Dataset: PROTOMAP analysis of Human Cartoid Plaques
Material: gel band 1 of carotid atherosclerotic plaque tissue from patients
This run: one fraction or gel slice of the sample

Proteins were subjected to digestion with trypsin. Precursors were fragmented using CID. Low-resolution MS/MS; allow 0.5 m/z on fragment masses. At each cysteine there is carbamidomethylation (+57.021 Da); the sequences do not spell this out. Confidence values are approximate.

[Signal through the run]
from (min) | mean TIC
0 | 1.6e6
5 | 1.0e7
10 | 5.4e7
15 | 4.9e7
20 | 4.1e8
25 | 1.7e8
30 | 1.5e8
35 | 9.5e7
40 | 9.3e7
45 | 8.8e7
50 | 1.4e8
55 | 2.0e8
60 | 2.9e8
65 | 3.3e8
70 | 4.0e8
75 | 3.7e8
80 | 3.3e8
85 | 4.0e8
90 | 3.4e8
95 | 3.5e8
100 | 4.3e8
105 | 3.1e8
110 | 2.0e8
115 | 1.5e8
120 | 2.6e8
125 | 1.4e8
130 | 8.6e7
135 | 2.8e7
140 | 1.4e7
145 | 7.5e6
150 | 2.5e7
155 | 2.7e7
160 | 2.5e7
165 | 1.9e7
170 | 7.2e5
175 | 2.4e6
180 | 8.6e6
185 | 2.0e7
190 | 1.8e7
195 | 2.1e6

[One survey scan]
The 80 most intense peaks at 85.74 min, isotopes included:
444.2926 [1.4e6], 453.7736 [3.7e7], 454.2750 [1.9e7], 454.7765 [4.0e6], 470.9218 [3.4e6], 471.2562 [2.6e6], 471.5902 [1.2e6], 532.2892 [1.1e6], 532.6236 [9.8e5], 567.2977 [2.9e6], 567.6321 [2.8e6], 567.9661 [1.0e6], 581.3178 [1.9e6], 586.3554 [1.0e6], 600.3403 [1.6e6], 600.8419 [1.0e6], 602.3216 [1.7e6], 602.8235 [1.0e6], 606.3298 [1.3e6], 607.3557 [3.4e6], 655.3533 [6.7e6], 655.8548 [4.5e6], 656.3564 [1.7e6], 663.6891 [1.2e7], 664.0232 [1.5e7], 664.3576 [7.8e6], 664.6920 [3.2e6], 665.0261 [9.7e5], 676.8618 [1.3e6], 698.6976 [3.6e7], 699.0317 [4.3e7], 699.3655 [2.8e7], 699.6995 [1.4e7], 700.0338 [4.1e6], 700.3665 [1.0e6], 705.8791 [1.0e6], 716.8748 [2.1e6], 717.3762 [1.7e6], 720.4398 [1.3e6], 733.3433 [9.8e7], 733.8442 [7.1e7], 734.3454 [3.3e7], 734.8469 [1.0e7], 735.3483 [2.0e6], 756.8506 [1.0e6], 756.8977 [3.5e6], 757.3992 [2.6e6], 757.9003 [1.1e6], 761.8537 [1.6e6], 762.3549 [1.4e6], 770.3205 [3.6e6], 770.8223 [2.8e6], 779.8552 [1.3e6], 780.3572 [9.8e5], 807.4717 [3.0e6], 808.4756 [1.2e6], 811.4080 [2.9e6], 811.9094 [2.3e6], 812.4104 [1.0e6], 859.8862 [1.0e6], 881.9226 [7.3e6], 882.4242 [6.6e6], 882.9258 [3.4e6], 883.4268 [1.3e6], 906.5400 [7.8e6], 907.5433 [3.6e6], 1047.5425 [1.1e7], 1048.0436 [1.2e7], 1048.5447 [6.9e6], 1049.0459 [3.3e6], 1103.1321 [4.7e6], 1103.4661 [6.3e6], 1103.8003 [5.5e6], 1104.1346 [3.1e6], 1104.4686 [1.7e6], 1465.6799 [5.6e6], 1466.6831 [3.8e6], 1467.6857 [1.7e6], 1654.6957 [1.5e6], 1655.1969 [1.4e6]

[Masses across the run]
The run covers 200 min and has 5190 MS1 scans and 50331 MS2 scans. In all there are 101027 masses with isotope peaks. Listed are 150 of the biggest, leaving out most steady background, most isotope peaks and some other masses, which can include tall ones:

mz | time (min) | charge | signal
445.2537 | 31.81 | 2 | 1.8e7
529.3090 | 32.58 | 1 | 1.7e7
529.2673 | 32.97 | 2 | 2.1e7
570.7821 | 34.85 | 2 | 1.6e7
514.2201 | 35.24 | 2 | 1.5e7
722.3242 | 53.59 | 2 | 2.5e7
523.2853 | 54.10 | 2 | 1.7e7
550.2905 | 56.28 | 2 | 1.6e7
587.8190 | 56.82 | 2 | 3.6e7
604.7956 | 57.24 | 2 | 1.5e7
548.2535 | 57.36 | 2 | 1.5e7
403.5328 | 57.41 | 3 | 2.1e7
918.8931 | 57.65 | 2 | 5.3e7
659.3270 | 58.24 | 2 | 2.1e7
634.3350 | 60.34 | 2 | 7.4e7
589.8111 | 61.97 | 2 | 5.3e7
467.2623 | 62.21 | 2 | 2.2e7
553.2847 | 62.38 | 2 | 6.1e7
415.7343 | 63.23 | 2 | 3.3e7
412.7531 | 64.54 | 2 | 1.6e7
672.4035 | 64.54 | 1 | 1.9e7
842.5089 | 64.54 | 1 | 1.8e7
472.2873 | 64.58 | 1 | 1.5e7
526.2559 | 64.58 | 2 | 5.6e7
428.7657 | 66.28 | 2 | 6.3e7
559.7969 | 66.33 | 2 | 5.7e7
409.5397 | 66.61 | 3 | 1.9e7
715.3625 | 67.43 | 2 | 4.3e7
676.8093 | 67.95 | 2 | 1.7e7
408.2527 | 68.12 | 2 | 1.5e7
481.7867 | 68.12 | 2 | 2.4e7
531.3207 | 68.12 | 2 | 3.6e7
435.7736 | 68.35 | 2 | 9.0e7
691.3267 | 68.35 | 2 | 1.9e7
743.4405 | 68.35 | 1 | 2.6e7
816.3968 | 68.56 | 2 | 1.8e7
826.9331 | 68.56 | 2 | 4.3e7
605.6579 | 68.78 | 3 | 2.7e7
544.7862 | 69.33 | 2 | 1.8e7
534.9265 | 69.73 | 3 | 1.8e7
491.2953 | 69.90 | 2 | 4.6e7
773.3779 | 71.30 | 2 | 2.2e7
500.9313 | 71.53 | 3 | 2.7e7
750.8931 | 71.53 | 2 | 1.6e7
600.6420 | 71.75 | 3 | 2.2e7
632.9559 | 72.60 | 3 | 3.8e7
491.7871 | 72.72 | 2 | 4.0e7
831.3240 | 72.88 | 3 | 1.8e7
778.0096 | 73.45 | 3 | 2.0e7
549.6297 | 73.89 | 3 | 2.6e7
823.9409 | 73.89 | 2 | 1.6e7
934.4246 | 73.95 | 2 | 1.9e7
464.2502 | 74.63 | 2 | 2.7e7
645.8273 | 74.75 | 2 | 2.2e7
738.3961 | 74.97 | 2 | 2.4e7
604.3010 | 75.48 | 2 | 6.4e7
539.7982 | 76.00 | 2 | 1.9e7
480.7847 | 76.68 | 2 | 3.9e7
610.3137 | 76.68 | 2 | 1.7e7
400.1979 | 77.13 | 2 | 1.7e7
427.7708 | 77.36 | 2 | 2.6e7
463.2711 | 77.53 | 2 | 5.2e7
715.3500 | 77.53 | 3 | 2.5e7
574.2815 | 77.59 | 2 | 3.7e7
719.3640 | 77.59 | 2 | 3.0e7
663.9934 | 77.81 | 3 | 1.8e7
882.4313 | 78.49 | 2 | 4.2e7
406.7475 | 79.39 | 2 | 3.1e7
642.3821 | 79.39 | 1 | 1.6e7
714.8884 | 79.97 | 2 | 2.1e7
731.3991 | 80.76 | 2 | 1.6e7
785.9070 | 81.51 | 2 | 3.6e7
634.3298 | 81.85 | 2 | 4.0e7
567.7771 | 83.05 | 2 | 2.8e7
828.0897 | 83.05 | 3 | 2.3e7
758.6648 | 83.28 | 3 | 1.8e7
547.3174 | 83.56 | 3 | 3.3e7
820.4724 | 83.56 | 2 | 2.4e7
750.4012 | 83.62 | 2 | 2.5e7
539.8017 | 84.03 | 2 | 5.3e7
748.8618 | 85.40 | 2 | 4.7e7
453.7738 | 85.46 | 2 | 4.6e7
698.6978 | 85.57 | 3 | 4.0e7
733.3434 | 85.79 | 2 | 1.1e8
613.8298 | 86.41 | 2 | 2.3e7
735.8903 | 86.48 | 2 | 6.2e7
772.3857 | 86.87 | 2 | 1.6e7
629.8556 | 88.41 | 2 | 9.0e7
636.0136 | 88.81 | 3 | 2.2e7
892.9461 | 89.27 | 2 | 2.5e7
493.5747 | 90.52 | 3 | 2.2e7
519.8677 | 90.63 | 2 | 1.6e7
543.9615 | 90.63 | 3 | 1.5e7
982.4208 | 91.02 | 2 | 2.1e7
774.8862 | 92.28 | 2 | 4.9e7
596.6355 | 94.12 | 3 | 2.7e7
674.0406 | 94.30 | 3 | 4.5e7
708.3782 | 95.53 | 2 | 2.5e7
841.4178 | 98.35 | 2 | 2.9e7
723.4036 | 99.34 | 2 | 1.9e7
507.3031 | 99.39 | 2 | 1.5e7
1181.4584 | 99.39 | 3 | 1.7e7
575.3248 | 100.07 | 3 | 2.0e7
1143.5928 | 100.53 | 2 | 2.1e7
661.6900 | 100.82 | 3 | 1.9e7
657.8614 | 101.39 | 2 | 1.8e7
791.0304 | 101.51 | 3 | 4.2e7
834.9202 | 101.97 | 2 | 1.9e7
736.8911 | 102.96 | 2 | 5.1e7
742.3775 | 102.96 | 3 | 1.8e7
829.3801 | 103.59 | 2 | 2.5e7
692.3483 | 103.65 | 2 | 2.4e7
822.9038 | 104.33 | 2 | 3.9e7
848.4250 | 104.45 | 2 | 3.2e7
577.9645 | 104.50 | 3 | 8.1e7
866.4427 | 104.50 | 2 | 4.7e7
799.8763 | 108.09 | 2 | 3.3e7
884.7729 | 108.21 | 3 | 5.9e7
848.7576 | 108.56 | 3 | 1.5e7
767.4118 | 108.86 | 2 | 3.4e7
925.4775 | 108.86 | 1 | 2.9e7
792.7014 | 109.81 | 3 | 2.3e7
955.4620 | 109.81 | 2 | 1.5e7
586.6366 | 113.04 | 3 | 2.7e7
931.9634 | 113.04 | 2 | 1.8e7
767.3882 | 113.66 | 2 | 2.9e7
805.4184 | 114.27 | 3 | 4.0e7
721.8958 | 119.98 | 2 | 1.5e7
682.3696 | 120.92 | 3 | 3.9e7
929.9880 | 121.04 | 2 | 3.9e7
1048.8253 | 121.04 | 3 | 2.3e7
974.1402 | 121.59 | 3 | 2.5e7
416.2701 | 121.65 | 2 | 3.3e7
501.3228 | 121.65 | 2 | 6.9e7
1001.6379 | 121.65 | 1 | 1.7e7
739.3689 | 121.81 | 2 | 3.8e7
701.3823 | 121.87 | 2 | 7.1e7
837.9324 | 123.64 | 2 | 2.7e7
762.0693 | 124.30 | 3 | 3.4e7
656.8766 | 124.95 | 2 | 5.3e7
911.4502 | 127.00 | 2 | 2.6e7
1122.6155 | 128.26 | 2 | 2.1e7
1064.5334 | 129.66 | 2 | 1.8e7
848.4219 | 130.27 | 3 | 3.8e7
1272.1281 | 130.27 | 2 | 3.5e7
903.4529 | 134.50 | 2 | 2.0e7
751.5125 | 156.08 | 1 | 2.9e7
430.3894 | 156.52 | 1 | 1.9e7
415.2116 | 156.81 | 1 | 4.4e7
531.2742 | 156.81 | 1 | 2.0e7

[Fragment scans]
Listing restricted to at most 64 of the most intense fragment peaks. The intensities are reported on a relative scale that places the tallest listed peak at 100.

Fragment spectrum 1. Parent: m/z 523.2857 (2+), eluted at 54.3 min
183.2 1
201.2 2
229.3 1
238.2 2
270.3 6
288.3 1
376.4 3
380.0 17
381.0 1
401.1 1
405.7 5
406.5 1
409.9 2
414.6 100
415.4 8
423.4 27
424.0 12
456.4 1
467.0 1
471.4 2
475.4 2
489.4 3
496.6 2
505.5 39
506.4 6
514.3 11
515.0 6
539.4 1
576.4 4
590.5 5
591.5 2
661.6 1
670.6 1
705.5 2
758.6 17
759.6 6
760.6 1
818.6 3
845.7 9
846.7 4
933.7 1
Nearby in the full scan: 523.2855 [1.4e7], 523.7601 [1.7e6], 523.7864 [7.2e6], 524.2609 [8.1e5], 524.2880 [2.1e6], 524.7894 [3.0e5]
Top hit: LSSPATLNSR
Confidence: confident, 99%
Source protein: Trypsin (P00761, Sus scrofa), a common contaminant
Ion assignments:
- 376.4: y3
- 489.4: y4
- 590.5: y5
- 758.6: y7
- 380.0: y7++
- 845.7: y8
- 423.4: y8++
- 201.2: b2
- 471.4: y4-H2O
- 414.6: y8-H2O++
- 270.3: b3-H2O
- 514.3: parent-H2O++
- 591.5: y5 13C
- 759.6: y7 13C
- 846.7: y8 13C

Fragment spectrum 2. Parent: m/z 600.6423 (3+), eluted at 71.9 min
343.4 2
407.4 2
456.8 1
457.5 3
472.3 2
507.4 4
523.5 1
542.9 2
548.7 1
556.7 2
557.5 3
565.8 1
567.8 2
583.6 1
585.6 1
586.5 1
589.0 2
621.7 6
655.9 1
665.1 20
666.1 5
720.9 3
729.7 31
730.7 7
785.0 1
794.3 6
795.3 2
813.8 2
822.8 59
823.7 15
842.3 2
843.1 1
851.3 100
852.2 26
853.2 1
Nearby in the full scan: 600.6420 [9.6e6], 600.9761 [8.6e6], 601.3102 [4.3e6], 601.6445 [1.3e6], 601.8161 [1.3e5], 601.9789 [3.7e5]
Top hit: VGGEESEVTVGGLEPGRK
Confidence: confident, 99%
Source protein: Tenascin-X (TNXB, P22105)
Ion assignments:
- 457.5: y4
- 407.4: y8++
- 507.4: y10++
- 621.7: y12++
- 665.1: y13++
- 729.7: y14++
- 794.3: y15++
- 822.8: y16++
- 851.3: y17++
- 842.3: y17-H2O++

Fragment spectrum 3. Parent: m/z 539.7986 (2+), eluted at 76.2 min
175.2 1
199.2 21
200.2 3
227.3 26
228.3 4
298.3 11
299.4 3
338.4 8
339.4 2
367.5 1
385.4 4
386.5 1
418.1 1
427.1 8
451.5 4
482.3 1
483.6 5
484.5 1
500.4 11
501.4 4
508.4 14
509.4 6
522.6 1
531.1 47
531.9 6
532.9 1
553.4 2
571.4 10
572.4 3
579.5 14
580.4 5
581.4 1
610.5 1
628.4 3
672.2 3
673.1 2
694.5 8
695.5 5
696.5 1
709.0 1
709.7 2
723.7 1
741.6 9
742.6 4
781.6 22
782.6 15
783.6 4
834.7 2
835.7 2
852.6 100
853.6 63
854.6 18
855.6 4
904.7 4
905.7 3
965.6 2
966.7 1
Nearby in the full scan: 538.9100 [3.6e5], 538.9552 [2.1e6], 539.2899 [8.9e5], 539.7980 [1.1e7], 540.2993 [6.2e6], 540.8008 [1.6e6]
Top hit: LLASDAGLYR
Confidence: confident, 99%
Source protein: Versican core protein (VCAN, P13611)
Ion assignments:
- 338.4: y2
- 451.5: y3
- 508.4: y4
- 579.5: y5
- 694.5: y6
- 781.6: y7
- 852.6: y8
- 427.1: y8++
- 227.3: b2
- 298.3: b3
- 385.4: b4
- 500.4: b5
- 571.4: b6
- 628.4: b7
- 741.6: b8
- 904.7: b9
- 553.4: b6-H2O
- 199.2: a2
- 531.1: parent-H2O++
- 386.5: b4 13C
- 501.4: b5 13C
- 509.4: y4 13C
- 572.4: b6 13C
- 580.4: y5 13C
- 742.6: b8 13C
- 782.6: y7 13C
- 853.6: y8 13C
- 905.7: b9 13C

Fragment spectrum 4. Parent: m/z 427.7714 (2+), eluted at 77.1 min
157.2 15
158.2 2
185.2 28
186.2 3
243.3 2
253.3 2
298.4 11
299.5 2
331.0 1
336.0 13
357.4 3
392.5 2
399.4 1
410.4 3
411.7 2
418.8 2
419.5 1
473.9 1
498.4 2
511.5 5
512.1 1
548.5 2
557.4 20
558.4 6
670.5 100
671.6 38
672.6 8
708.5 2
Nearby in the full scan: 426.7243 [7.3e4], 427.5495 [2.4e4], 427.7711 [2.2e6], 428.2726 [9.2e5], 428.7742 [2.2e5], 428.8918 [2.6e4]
Top hit: ALLEAPLK
Confidence: confident, 99%
Source protein: Latent-transforming growth factor beta-binding protein 2 (LTBP2, Q14767)
Ion assignments:
- 357.4: y3
- 557.4: y5
- 670.5: y6
- 336.0: y6++
- 185.2: b2
- 298.4: b3
- 498.4: b5
- 708.5: b7
- 157.2: a2
- 418.8: parent-H2O++
- 558.4: y5 13C
- 671.6: y6 13C

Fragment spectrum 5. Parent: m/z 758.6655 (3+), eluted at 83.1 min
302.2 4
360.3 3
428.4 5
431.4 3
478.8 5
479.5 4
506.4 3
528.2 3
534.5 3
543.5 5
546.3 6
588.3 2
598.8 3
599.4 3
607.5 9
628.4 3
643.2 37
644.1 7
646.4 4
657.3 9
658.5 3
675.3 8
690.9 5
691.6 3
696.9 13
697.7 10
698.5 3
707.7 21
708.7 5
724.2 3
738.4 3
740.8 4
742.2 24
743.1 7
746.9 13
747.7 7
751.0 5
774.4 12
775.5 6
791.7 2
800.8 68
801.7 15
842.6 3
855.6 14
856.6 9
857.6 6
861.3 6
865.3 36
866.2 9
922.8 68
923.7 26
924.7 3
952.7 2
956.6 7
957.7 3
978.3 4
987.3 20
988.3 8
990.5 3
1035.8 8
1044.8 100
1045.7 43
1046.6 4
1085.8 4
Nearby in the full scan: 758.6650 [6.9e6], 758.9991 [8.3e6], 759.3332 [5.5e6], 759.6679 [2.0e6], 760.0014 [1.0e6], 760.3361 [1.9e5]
Top hit: GEDEDEVSEAQETPDHAIFR
Confidence: confident, 99%
Source protein: Adipocyte enhancer-binding protein 1 (AEBP1, Q8IUX7)
Ion assignments:
- 506.4: y4
- 855.6: y7
- 956.6: y8
- 478.8: y8++
- 1085.8: y9
- 607.5: y10++
- 643.2: y11++
- 707.7: y12++
- 751.0: y13++
- 800.8: y14++
- 865.3: y15++
- 922.8: y16++
- 987.3: y17++
- 1044.8: y18++
- 696.9: y18+++
- 302.2: b3
- 546.3: b5
- 675.3: b6
- 774.4: b7
- 861.3: b8
- 990.5: b9
- 742.2: y13-H2O++
- 528.2: b5-H2O
- 657.3: b6-H2O
- 775.5: b7 13C
- 856.6: y7 13C
- 957.7: y8 13C

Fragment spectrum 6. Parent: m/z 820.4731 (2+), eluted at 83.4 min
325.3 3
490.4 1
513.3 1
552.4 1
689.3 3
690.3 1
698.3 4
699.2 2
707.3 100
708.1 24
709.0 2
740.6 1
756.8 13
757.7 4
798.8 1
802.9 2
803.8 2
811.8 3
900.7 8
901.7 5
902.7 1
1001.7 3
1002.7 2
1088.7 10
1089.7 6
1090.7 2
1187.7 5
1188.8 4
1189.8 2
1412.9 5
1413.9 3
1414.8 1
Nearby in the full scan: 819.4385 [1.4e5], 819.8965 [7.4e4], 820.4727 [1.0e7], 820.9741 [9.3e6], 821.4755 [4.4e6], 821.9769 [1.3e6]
Top hit: KVPQVSTPTLVEVSR
Confidence: confident, 99%
Source protein: Albumin (ALB, P02768)
Ion assignments:
- 490.4: y4
- 900.7: y8
- 1001.7: y9
- 1088.7: y10
- 1187.7: y11
- 1412.9: y13
- 707.3: y13++
- 756.8: y14++
- 325.3: b3
- 740.6: b7
- 811.8: parent-H2O++
- 901.7: y8 13C
- 1002.7: y9 13C
- 1089.7: y10 13C
- 1188.8: y11 13C
- 1413.9: y13 13C

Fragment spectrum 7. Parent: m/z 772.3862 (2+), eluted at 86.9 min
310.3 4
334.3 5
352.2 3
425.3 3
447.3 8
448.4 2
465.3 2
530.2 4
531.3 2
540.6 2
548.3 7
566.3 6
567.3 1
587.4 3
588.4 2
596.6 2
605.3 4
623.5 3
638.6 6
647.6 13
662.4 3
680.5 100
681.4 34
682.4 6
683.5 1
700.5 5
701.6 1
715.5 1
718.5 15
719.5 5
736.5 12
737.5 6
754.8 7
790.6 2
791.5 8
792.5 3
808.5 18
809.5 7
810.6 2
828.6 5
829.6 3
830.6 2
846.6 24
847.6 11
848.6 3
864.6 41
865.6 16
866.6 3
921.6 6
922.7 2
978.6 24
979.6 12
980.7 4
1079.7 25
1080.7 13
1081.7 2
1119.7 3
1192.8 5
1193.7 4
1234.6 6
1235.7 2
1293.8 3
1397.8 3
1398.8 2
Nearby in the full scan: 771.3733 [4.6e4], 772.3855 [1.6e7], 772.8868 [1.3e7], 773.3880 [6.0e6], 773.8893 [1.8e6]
Top hit: SYTITGLQPGTDYK
Confidence: confident, 99%
Source protein: Fibronectin (FN1, P02751)
Ion assignments:
- 310.3: y2
- 425.3: y3
- 680.5: y6
- 808.5: y7
- 921.6: y8
- 978.6: y9
- 1079.7: y10
- 1192.8: y11
- 1293.8: y12
- 647.6: y12++
- 352.2: b3
- 465.3: b4
- 623.5: b6
- 736.5: b7
- 864.6: b8
- 1119.7: b11
- 1234.6: b12
- 1397.8: b13
- 662.4: y6-H2O
- 791.5: y7-NH3
- 334.3: b3-H2O
- 447.3: b4-H2O
- 548.3: b5-H2O
- 605.3: b6-H2O
- 718.5: b7-H2O
- 846.6: b8-H2O
- 448.4: b4-H2O 13C
- 681.4: y6 13C
- 719.5: b7-H2O 13C
- 737.5: b7 13C
- 792.5: y7-NH3 13C
- 809.5: y7 13C
- 847.6: b8-H2O 13C
- 865.6: b8 13C
- 922.7: y8 13C
- 979.6: y9 13C
- 1080.7: y10 13C
- 1193.7: y11 13C
- 1235.7: b12 13C
- 1398.8: b13 13C

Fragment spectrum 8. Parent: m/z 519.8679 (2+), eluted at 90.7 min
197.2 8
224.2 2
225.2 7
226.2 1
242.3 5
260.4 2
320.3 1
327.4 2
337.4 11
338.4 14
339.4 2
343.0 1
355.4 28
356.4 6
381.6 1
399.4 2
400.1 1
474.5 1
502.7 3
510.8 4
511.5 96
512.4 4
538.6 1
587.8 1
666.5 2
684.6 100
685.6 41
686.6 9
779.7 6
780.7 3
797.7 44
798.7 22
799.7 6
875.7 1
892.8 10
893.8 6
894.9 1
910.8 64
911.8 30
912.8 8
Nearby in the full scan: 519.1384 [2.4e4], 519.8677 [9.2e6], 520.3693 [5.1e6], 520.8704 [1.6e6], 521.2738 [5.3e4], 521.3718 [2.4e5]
Top hit: KLIPITIIK
Confidence: confident, 99%
Source protein: Target of Nesh-SH3 (ABI3BP, Q7Z7G0)
Ion assignments:
- 684.6: y6
- 797.7: y7
- 399.4: y7++
- 910.8: y8
- 355.4: b3
- 892.8: b8
- 224.2: b2-H2O
- 225.2: b2-NH3
- 337.4: b3-H2O
- 338.4: b3-NH3
- 327.4: a3
- 685.6: y6 13C
- 798.7: y7 13C
- 911.8: y8 13C

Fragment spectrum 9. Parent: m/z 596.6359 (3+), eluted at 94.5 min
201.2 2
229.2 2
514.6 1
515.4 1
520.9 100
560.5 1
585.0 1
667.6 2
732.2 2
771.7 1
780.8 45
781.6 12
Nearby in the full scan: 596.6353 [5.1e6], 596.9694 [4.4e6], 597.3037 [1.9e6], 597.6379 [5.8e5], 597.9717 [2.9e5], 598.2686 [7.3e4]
Top hit: DLPETLNELHLDHNK
Confidence: fairly confident, 90%
Source protein: Biglycan (BGN, P21810)
Ion assignments:
- 732.2: y12++
- 780.8: y13++
- 520.9: y13+++
- 229.2: b2
- 201.2: a2

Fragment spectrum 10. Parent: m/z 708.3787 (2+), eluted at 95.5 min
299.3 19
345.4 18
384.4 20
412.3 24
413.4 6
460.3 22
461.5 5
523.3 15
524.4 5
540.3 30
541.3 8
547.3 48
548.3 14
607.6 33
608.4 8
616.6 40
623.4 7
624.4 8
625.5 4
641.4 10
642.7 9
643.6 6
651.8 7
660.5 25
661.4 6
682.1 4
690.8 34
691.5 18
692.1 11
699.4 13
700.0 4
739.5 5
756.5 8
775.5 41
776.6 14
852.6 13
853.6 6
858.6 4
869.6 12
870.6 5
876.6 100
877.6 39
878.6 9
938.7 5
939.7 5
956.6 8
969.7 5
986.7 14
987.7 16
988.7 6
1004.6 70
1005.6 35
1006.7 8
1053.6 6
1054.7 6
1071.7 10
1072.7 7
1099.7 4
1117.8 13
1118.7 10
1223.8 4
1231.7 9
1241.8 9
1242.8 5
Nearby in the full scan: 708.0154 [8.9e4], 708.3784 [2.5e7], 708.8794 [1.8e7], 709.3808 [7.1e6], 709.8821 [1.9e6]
Top hit: IANLQTDLSDGLR
Confidence: confident, 99%
Source protein: Filamin-A (FLNA, P21333)
Ion assignments:
- 345.4: y3
- 460.3: y4
- 547.3: y5
- 660.5: y6
- 775.5: y7
- 876.6: y8
- 1004.6: y9
- 1117.8: y10
- 1231.7: y11
- 616.6: y11++
- 299.3: b3
- 412.3: b4
- 540.3: b5
- 641.4: b6
- 756.5: b7
- 869.6: b8
- 956.6: b9
- 1071.7: b10
- 1241.8: b12
- 858.6: y8-H2O
- 986.7: y9-H2O
- 987.7: y9-NH3
- 1099.7: y10-H2O
- 523.3: b5-NH3
- 623.4: b6-H2O
- 624.4: b6-NH3
- 739.5: b7-NH3
- 852.6: b8-NH3
- 938.7: b9-H2O
- 939.7: b9-NH3
- 1053.6: b10-H2O
- 1223.8: b12-H2O
- 384.4: a4
- 699.4: parent-H2O++
- 413.4: b4 13C
- 461.5: y4 13C
- 524.4: b5-NH3 13C
- 541.3: b5 13C
- 548.3: y5 13C
- 625.5: b6-NH3 13C
- 661.4: y6 13C
- 776.6: y7 13C
- 853.6: b8-NH3 13C
- 870.6: b8 13C
- 877.6: y8 13C
- 988.7: y9-NH3 13C
- 1005.6: y9 13C
- 1072.7: b10 13C
- 1118.7: y10 13C
- 1242.8: b12 13C

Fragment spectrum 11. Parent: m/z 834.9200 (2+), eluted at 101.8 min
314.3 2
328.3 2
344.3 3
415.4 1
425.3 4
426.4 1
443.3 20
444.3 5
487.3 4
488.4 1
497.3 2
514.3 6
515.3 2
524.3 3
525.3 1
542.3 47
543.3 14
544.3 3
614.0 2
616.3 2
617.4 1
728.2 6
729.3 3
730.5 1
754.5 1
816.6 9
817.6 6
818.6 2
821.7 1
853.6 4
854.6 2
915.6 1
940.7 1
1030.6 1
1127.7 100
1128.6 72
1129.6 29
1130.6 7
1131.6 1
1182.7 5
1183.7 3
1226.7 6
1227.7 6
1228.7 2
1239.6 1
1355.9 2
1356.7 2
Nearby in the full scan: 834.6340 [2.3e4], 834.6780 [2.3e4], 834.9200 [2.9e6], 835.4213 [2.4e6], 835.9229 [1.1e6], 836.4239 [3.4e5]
Top hit: VDVEVPDVSLEGPEGK
Confidence: confident, 99%
Source protein: Neuroblast differentiation-associated protein AHNAK (AHNAK, Q09666)
Ion assignments:
- 487.3: y5
- 616.3: y6
- 816.6: y8
- 1127.7: y11
- 1226.7: y12
- 614.0: y12++
- 1355.9: y13
- 728.2: y14++
- 314.3: b3
- 443.3: b4
- 542.3: b5
- 853.6: b8
- 1182.7: b11
- 1239.6: b12
- 425.3: b4-H2O
- 524.3: b5-H2O
- 514.3: a5
- 426.4: b4-H2O 13C
- 444.3: b4 13C
- 488.4: y5 13C
- 525.3: b5-H2O 13C
- 543.3: b5 13C
- 617.4: y6 13C
- 817.6: y8 13C
- 854.6: b8 13C
- 1128.6: y11 13C
- 1183.7: b11 13C
- 1356.7: y13 13C

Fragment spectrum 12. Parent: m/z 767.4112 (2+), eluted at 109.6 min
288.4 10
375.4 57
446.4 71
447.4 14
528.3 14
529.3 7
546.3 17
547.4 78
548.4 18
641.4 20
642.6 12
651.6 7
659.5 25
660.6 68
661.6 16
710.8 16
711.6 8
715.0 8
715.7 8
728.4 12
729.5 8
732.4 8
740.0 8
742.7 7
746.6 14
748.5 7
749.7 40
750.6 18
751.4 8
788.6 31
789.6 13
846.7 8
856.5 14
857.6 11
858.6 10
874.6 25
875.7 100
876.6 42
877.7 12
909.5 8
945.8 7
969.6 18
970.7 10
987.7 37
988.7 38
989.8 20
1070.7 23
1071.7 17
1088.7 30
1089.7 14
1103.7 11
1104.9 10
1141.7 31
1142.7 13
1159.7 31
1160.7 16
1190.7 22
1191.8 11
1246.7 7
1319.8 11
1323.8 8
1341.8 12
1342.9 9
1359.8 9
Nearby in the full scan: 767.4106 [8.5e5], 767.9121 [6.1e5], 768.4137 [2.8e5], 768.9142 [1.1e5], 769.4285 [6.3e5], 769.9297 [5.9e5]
Top hit: ITESDLSQLTASIR
Confidence: confident, 99%
Source protein: Filamin-C (FLNC, Q14315)
Ion assignments:
- 288.4: y2
- 375.4: y3
- 446.4: y4
- 547.4: y5
- 660.6: y6
- 788.6: y7
- 875.7: y8
- 988.7: y9
- 1103.7: y10
- 1190.7: y11
- 1319.8: y12
- 546.3: b5
- 659.5: b6
- 746.6: b7
- 874.6: b8
- 987.7: b9
- 1088.7: b10
- 1159.7: b11
- 1246.7: b12
- 1359.8: b13
- 651.6: y12-H2O++
- 528.3: b5-H2O
- 641.4: b6-H2O
- 856.5: b8-H2O
- 969.6: b9-H2O
- 1070.7: b10-H2O
- 1141.7: b11-H2O
- 1341.8: b13-H2O
- 447.4: y4 13C
- 548.4: y5 13C
- 661.6: y6 13C
- 789.6: y7 13C
- 876.6: y8 13C
- 970.7: b9-H2O 13C
- 989.8: y9 13C
- 1071.7: b10-H2O 13C
- 1089.7: b10 13C
- 1104.9: y10 13C
- 1160.7: b11 13C
- 1191.8: y11 13C

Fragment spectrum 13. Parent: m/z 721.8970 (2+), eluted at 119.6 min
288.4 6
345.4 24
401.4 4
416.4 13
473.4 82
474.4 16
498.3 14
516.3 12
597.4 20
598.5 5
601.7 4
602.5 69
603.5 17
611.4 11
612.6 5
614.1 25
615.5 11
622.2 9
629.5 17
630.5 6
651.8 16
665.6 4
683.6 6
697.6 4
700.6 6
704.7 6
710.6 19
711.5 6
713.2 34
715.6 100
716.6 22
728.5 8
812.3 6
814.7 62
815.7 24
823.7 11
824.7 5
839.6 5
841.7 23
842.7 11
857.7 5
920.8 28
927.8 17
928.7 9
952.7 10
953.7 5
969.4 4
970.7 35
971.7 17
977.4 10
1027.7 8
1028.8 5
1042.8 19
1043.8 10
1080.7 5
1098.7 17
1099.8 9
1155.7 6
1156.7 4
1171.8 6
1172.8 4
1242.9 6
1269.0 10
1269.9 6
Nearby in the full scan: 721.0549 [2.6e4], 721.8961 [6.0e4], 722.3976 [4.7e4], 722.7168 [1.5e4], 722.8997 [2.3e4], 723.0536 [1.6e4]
Top hit: LSAEDLVLEGAGLR
Confidence: confident, 99%
Source protein: Laminin subunit gamma-1 (LAMC1, P11047)
Ion assignments:
- 288.4: y2
- 345.4: y3
- 416.4: y4
- 473.4: y5
- 602.5: y6
- 715.6: y7
- 814.7: y8
- 927.8: y9
- 1042.8: y10
- 1171.8: y11
- 1242.9: y12
- 622.2: y12++
- 665.6: y13++
- 401.4: b4
- 516.3: b5
- 629.5: b6
- 728.5: b7
- 841.7: b8
- 970.7: b9
- 1027.7: b10
- 1098.7: b11
- 1155.7: b12
- 1269.0: b13
- 697.6: y7-H2O
- 498.3: b5-H2O
- 611.4: b6-H2O
- 710.6: b7-H2O
- 823.7: b8-H2O
- 952.7: b9-H2O
- 1080.7: b11-H2O
- 700.6: a7
- 713.2: parent-H2O++
- 474.4: y5 13C
- 603.5: y6 13C
- 612.6: b6-H2O 13C
- 630.5: b6 13C
- 711.5: b7-H2O 13C
- 716.6: y7 13C
- 815.7: y8 13C
- 824.7: b8-H2O 13C
- 842.7: b8 13C
- 928.7: y9 13C
- 971.7: b9 13C
- 1028.8: b10 13C
- 1043.8: y10 13C
- 1099.8: b11 13C
- 1156.7: b12 13C
- 1172.8: y11 13C
- 1269.9: b13 13C

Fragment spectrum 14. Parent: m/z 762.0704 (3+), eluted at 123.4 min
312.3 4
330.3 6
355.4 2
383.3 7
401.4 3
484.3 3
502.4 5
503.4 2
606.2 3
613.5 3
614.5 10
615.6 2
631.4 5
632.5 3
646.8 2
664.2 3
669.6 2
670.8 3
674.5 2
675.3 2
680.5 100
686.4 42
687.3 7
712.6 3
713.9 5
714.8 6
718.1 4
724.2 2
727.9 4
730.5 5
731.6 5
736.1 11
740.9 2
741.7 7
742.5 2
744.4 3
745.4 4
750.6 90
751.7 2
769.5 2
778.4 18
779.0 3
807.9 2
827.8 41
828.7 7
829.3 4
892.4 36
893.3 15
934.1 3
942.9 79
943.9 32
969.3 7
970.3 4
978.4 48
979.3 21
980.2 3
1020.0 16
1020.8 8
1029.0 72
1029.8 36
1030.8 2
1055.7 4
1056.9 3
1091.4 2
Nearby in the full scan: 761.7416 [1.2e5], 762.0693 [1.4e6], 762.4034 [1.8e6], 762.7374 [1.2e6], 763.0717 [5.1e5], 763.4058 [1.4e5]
Top hit: DLTATEVQSETALLTWRPPR
Confidence: confident, 99%
Source protein: Tenascin (TNC, P24821)
Ion assignments:
- 713.9: y12++
- 827.8: y14++
- 892.4: y15++
- 942.9: y16++
- 978.4: y17++
- 1029.0: y18++
- 686.4: y18+++
- 330.3: b3
- 401.4: b4
- 502.4: b5
- 631.4: b6
- 730.5: b7
- 680.5: b13++
- 1055.7: b19++
- 484.3: b5-H2O
- 778.4: y13++ or b15-H2O++
- 1020.0: y18-NH3++ or y18-H2O++

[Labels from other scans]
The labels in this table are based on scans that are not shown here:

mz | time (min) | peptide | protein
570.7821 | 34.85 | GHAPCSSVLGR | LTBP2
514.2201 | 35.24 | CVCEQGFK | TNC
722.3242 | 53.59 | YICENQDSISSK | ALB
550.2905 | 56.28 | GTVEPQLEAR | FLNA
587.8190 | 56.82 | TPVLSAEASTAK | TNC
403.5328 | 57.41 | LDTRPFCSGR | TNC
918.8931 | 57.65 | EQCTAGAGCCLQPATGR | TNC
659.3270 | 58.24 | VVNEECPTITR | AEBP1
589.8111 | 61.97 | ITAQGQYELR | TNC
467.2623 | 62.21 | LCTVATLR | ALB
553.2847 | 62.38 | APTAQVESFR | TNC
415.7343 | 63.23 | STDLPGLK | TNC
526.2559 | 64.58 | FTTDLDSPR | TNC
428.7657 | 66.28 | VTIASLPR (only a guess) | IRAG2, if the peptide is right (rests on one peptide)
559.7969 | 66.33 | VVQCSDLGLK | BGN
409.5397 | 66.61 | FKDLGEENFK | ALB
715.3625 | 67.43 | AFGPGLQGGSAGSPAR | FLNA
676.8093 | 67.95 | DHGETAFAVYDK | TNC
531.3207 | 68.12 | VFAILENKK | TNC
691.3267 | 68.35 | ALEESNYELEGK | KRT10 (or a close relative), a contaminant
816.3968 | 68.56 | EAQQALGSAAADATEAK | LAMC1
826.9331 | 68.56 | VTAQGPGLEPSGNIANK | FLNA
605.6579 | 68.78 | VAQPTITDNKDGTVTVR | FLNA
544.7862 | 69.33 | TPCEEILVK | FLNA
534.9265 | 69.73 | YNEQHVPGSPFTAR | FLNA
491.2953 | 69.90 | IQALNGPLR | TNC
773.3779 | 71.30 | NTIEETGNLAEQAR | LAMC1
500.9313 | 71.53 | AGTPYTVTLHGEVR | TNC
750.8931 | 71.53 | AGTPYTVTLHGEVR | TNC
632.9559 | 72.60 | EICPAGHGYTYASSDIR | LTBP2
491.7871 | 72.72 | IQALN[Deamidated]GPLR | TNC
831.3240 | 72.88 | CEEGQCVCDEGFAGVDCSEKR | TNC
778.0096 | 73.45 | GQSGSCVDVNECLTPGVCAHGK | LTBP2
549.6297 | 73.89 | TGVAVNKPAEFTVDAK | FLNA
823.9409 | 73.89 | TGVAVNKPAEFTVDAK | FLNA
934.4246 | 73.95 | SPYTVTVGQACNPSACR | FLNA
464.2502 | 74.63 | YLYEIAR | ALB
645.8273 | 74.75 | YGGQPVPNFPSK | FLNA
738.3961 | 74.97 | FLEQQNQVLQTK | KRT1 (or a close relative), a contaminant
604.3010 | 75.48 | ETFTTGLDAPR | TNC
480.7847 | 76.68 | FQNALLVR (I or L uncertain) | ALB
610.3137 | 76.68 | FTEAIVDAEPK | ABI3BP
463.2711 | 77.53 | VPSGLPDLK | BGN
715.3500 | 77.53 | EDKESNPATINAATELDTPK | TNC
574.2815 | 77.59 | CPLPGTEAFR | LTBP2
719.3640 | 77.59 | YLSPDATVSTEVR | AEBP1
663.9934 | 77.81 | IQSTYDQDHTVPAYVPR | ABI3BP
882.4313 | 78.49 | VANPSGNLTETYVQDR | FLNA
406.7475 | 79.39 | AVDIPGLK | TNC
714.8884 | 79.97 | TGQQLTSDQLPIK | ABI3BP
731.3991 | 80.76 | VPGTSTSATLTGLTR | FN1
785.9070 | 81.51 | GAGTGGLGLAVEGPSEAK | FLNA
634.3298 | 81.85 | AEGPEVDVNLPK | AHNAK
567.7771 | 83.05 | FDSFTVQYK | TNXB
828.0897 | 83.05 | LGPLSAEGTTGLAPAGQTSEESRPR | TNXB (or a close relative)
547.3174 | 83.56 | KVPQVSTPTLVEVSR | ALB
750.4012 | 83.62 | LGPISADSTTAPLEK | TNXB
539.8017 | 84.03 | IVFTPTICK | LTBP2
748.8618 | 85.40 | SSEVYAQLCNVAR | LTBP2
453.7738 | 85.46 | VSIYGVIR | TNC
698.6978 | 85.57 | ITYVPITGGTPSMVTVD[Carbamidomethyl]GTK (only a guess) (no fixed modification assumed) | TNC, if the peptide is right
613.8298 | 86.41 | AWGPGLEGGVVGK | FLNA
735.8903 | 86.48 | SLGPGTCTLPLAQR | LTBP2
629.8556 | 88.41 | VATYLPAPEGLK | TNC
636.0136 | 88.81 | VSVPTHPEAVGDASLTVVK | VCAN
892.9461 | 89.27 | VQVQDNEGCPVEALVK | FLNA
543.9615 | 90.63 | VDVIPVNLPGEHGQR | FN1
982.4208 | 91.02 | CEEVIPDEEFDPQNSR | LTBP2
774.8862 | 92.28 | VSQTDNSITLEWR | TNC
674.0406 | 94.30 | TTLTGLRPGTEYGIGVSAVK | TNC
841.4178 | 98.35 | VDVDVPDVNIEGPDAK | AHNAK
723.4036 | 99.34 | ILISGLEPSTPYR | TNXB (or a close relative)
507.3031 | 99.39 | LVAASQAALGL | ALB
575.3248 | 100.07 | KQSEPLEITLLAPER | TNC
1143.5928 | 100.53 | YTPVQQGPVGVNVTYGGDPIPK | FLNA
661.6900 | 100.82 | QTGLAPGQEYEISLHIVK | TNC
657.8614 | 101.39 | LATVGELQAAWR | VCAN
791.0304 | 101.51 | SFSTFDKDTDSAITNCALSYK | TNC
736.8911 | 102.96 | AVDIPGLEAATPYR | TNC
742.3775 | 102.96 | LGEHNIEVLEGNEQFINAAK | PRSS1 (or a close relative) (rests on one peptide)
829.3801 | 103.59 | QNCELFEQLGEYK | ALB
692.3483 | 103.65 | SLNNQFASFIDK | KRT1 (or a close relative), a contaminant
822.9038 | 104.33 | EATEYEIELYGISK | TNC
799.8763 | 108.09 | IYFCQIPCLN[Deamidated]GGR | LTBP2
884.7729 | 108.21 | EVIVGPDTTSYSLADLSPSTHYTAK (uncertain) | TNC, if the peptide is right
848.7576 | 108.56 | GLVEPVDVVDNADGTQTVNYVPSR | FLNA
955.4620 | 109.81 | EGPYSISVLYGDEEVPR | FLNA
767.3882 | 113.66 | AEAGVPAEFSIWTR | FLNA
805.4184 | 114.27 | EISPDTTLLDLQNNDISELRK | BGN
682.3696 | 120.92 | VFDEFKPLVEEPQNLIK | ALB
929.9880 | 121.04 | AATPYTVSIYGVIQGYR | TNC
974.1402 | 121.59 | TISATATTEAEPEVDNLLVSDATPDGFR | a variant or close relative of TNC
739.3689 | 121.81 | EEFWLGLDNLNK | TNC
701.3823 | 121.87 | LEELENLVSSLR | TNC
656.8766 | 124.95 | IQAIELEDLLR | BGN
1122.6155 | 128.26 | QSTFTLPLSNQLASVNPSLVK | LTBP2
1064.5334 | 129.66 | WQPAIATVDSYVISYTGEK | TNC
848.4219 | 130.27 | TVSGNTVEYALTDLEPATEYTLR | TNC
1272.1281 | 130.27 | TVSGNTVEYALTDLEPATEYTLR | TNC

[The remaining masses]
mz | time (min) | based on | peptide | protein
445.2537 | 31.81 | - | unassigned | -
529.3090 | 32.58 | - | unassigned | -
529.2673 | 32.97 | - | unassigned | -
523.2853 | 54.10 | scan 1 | LSSPATLNSR | Trypsin (P00761) of Sus scrofa, a contaminant
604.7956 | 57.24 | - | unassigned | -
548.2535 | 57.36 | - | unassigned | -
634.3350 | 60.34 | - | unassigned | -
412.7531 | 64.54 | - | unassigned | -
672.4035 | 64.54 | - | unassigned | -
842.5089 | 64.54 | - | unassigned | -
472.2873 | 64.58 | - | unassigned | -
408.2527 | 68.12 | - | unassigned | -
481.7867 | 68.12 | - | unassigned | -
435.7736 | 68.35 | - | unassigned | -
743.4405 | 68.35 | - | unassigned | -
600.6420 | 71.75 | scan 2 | VGGEESEVTVGGLEPGRK | TNXB
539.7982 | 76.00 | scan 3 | LLASDAGLYR | VCAN
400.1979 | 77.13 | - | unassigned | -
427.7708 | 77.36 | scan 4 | ALLEAPLK | LTBP2
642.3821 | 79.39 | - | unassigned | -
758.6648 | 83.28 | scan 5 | GEDEDEVSEAQETPDHAIFR | AEBP1
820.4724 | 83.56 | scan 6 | KVPQVSTPTLVEVSR | ALB
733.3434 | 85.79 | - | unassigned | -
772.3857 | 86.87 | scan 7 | SYTITGLQPGTDYK | FN1
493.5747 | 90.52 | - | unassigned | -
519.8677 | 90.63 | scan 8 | KLIPITIIK | ABI3BP
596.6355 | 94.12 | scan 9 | DLPETLNELHLDHNK | BGN
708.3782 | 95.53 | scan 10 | IANLQTDLSDGLR | FLNA
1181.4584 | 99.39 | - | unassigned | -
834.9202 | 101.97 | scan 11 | VDVEVPDVSLEGPEGK | AHNAK
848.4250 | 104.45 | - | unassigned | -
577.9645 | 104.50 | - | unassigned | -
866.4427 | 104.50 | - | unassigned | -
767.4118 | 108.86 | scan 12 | ITESDLSQLTASIR | FLNC
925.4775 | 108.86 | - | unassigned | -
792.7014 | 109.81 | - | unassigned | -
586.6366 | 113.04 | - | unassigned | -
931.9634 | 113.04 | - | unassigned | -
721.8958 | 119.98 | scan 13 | LSAEDLVLEGAGLR | LAMC1
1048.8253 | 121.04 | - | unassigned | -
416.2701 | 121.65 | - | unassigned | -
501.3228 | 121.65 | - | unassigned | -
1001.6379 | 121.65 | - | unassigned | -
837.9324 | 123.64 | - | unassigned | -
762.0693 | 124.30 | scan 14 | DLTATEVQSETALLTWRPPR | TNC
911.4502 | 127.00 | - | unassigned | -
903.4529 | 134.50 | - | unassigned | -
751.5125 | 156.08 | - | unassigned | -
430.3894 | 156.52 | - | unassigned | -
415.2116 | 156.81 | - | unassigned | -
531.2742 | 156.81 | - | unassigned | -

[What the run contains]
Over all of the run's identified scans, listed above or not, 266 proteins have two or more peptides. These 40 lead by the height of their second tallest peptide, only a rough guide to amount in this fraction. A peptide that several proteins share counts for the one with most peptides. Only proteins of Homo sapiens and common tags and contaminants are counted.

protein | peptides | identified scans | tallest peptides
Tenascin (TNC, P24821) | 150 | 1795 | 1.1e8 9.0e7 8.4e7
Latent-transforming growth factor beta-binding protein 2 (LTBP2, Q14767) | 68 | 452 | 6.2e7 5.3e7 4.7e7
Biglycan (BGN, P21810) | 27 | 233 | 5.7e7 5.3e7 5.2e7
Filamin-A (FLNA, P21333) | 135 | 692 | 4.3e7 4.3e7 4.2e7
Albumin (ALB, P02768) | 49 | 315 | 4.2e7 3.9e7 3.9e7
Trypsin (P00761, Sus scrofa), a common contaminant | 7 | 53 | 7.2e7 3.5e7 1.7e7
Neuroblast differentiation-associated protein AHNAK (AHNAK, Q09666) | 246 | 700 | 4.0e7 2.9e7 1.9e7
Tenascin-X (TNXB, P22105) | 120 | 401 | 2.8e7 2.5e7 2.3e7
Keratin, type II cytoskeletal 1 (KRT1, P04264), a common contaminant | 37 | 151 | 2.4e7 2.4e7 1.4e7
Adipocyte enhancer-binding protein 1 (AEBP1, Q8IUX7) | 34 | 167 | 3.0e7 2.1e7 1.8e7
Versican core protein (VCAN, P13611) | 39 | 142 | 2.2e7 1.9e7 1.8e7
Laminin subunit gamma-1 (LAMC1, P11047) | 65 | 262 | 2.2e7 1.8e7 1.5e7
Target of Nesh-SH3 (ABI3BP, Q7Z7G0) | 23 | 99 | 2.1e7 1.8e7 1.7e7
Fibronectin (FN1, P02751) | 76 | 298 | 1.6e7 1.6e7 1.5e7
Talin-1 (TLN1, Q9Y490) | 113 | 416 | 1.4e7 1.4e7 9.7e6
Basement membrane-specific heparan sulfate proteoglycan core protein (HSPG2, P98160) | 129 | 481 | 1.3e7 1.3e7 1.2e7
Apolipoprotein B-100 (APOB, P04114) | 186 | 602 | 1.4e7 1.2e7 1.2e7
Collagen alpha-3(VI) chain (COL6A3, P12111) | 92 | 298 | 1.0e7 9.7e6 8.7e6
Laminin subunit beta-1 (LAMB1, P07942) | 58 | 179 | 1.3e7 8.7e6 8.4e6
Collagen alpha-1(XV) chain (COL15A1, P39059) | 17 | 54 | 1.2e7 8.5e6 7.4e6
Alpha-S2-casein (CSN1S2, P02663, Bos taurus), a common contaminant | 6 | 11 | 8.7e6 8.4e6 7.0e6
Inter-alpha-trypsin inhibitor heavy chain H1 (ITIH1, P19827) | 17 | 75 | 8.3e6 8.3e6 7.2e6
Prolow-density lipoprotein receptor-related protein 1 (LRP1, Q07954) | 100 | 301 | 8.0e6 7.8e6 7.5e6
Collagen alpha-1(XVIII) chain (COL18A1, P39060) | 19 | 55 | 1.4e7 7.1e6 6.9e6
Protein AMBP (AMBP, P02760) | 12 | 38 | 7.0e6 6.9e6 3.8e6
Alpha-S1-casein (CSN1S1, P02662, Bos taurus), a common contaminant | 8 | 32 | 1.4e7 6.8e6 5.2e6
Alpha-2-macroglobulin (A2M, P01023) | 49 | 243 | 1.1e7 6.6e6 5.8e6
Immunoglobulin gamma-1 heavy chain (P0DOX5) (or a close relative) | 14 | 52 | 7.2e6 6.3e6 5.8e6
Proteoglycan 4 (PRG4, Q92954) | 17 | 49 | 7.5e6 6.3e6 5.9e6
Inter-alpha-trypsin inhibitor heavy chain H2 (ITIH2, P19823) | 17 | 54 | 1.1e7 6.1e6 5.5e6
Actin, cytoplasmic 1 (ACTB, P60709) | 15 | 48 | 7.3e6 6.1e6 3.5e6
Myosin-11 (MYH11, P35749) | 87 | 214 | 9.0e6 6.0e6 5.8e6
Keratin, type I cytoskeletal 10 (KRT10, P13645), a common contaminant | 26 | 97 | 1.9e7 5.9e6 5.6e6
Vitronectin (VTN, P04004) | 8 | 43 | 6.6e6 5.6e6 5.5e6
Spectrin alpha chain, non-erythrocytic 1 (SPTAN1, Q13813) | 131 | 309 | 5.7e6 5.4e6 5.4e6
A-kinase anchor protein 12 (AKAP12, Q02952) | 55 | 129 | 5.9e6 5.4e6 3.5e6
Keratin, type I cytoskeletal 9 (KRT9, P35527), a common contaminant | 27 | 73 | 6.3e6 5.4e6 4.8e6
Vinculin (VCL, P18206) | 36 | 80 | 5.1e6 5.0e6 4.6e6
Stabilin-1 (STAB1, Q9NY15) | 56 | 116 | 6.1e6 4.6e6 3.9e6
Clusterin (CLU, P10909) | 11 | 27 | 7.1e6 4.6e6 4.4e6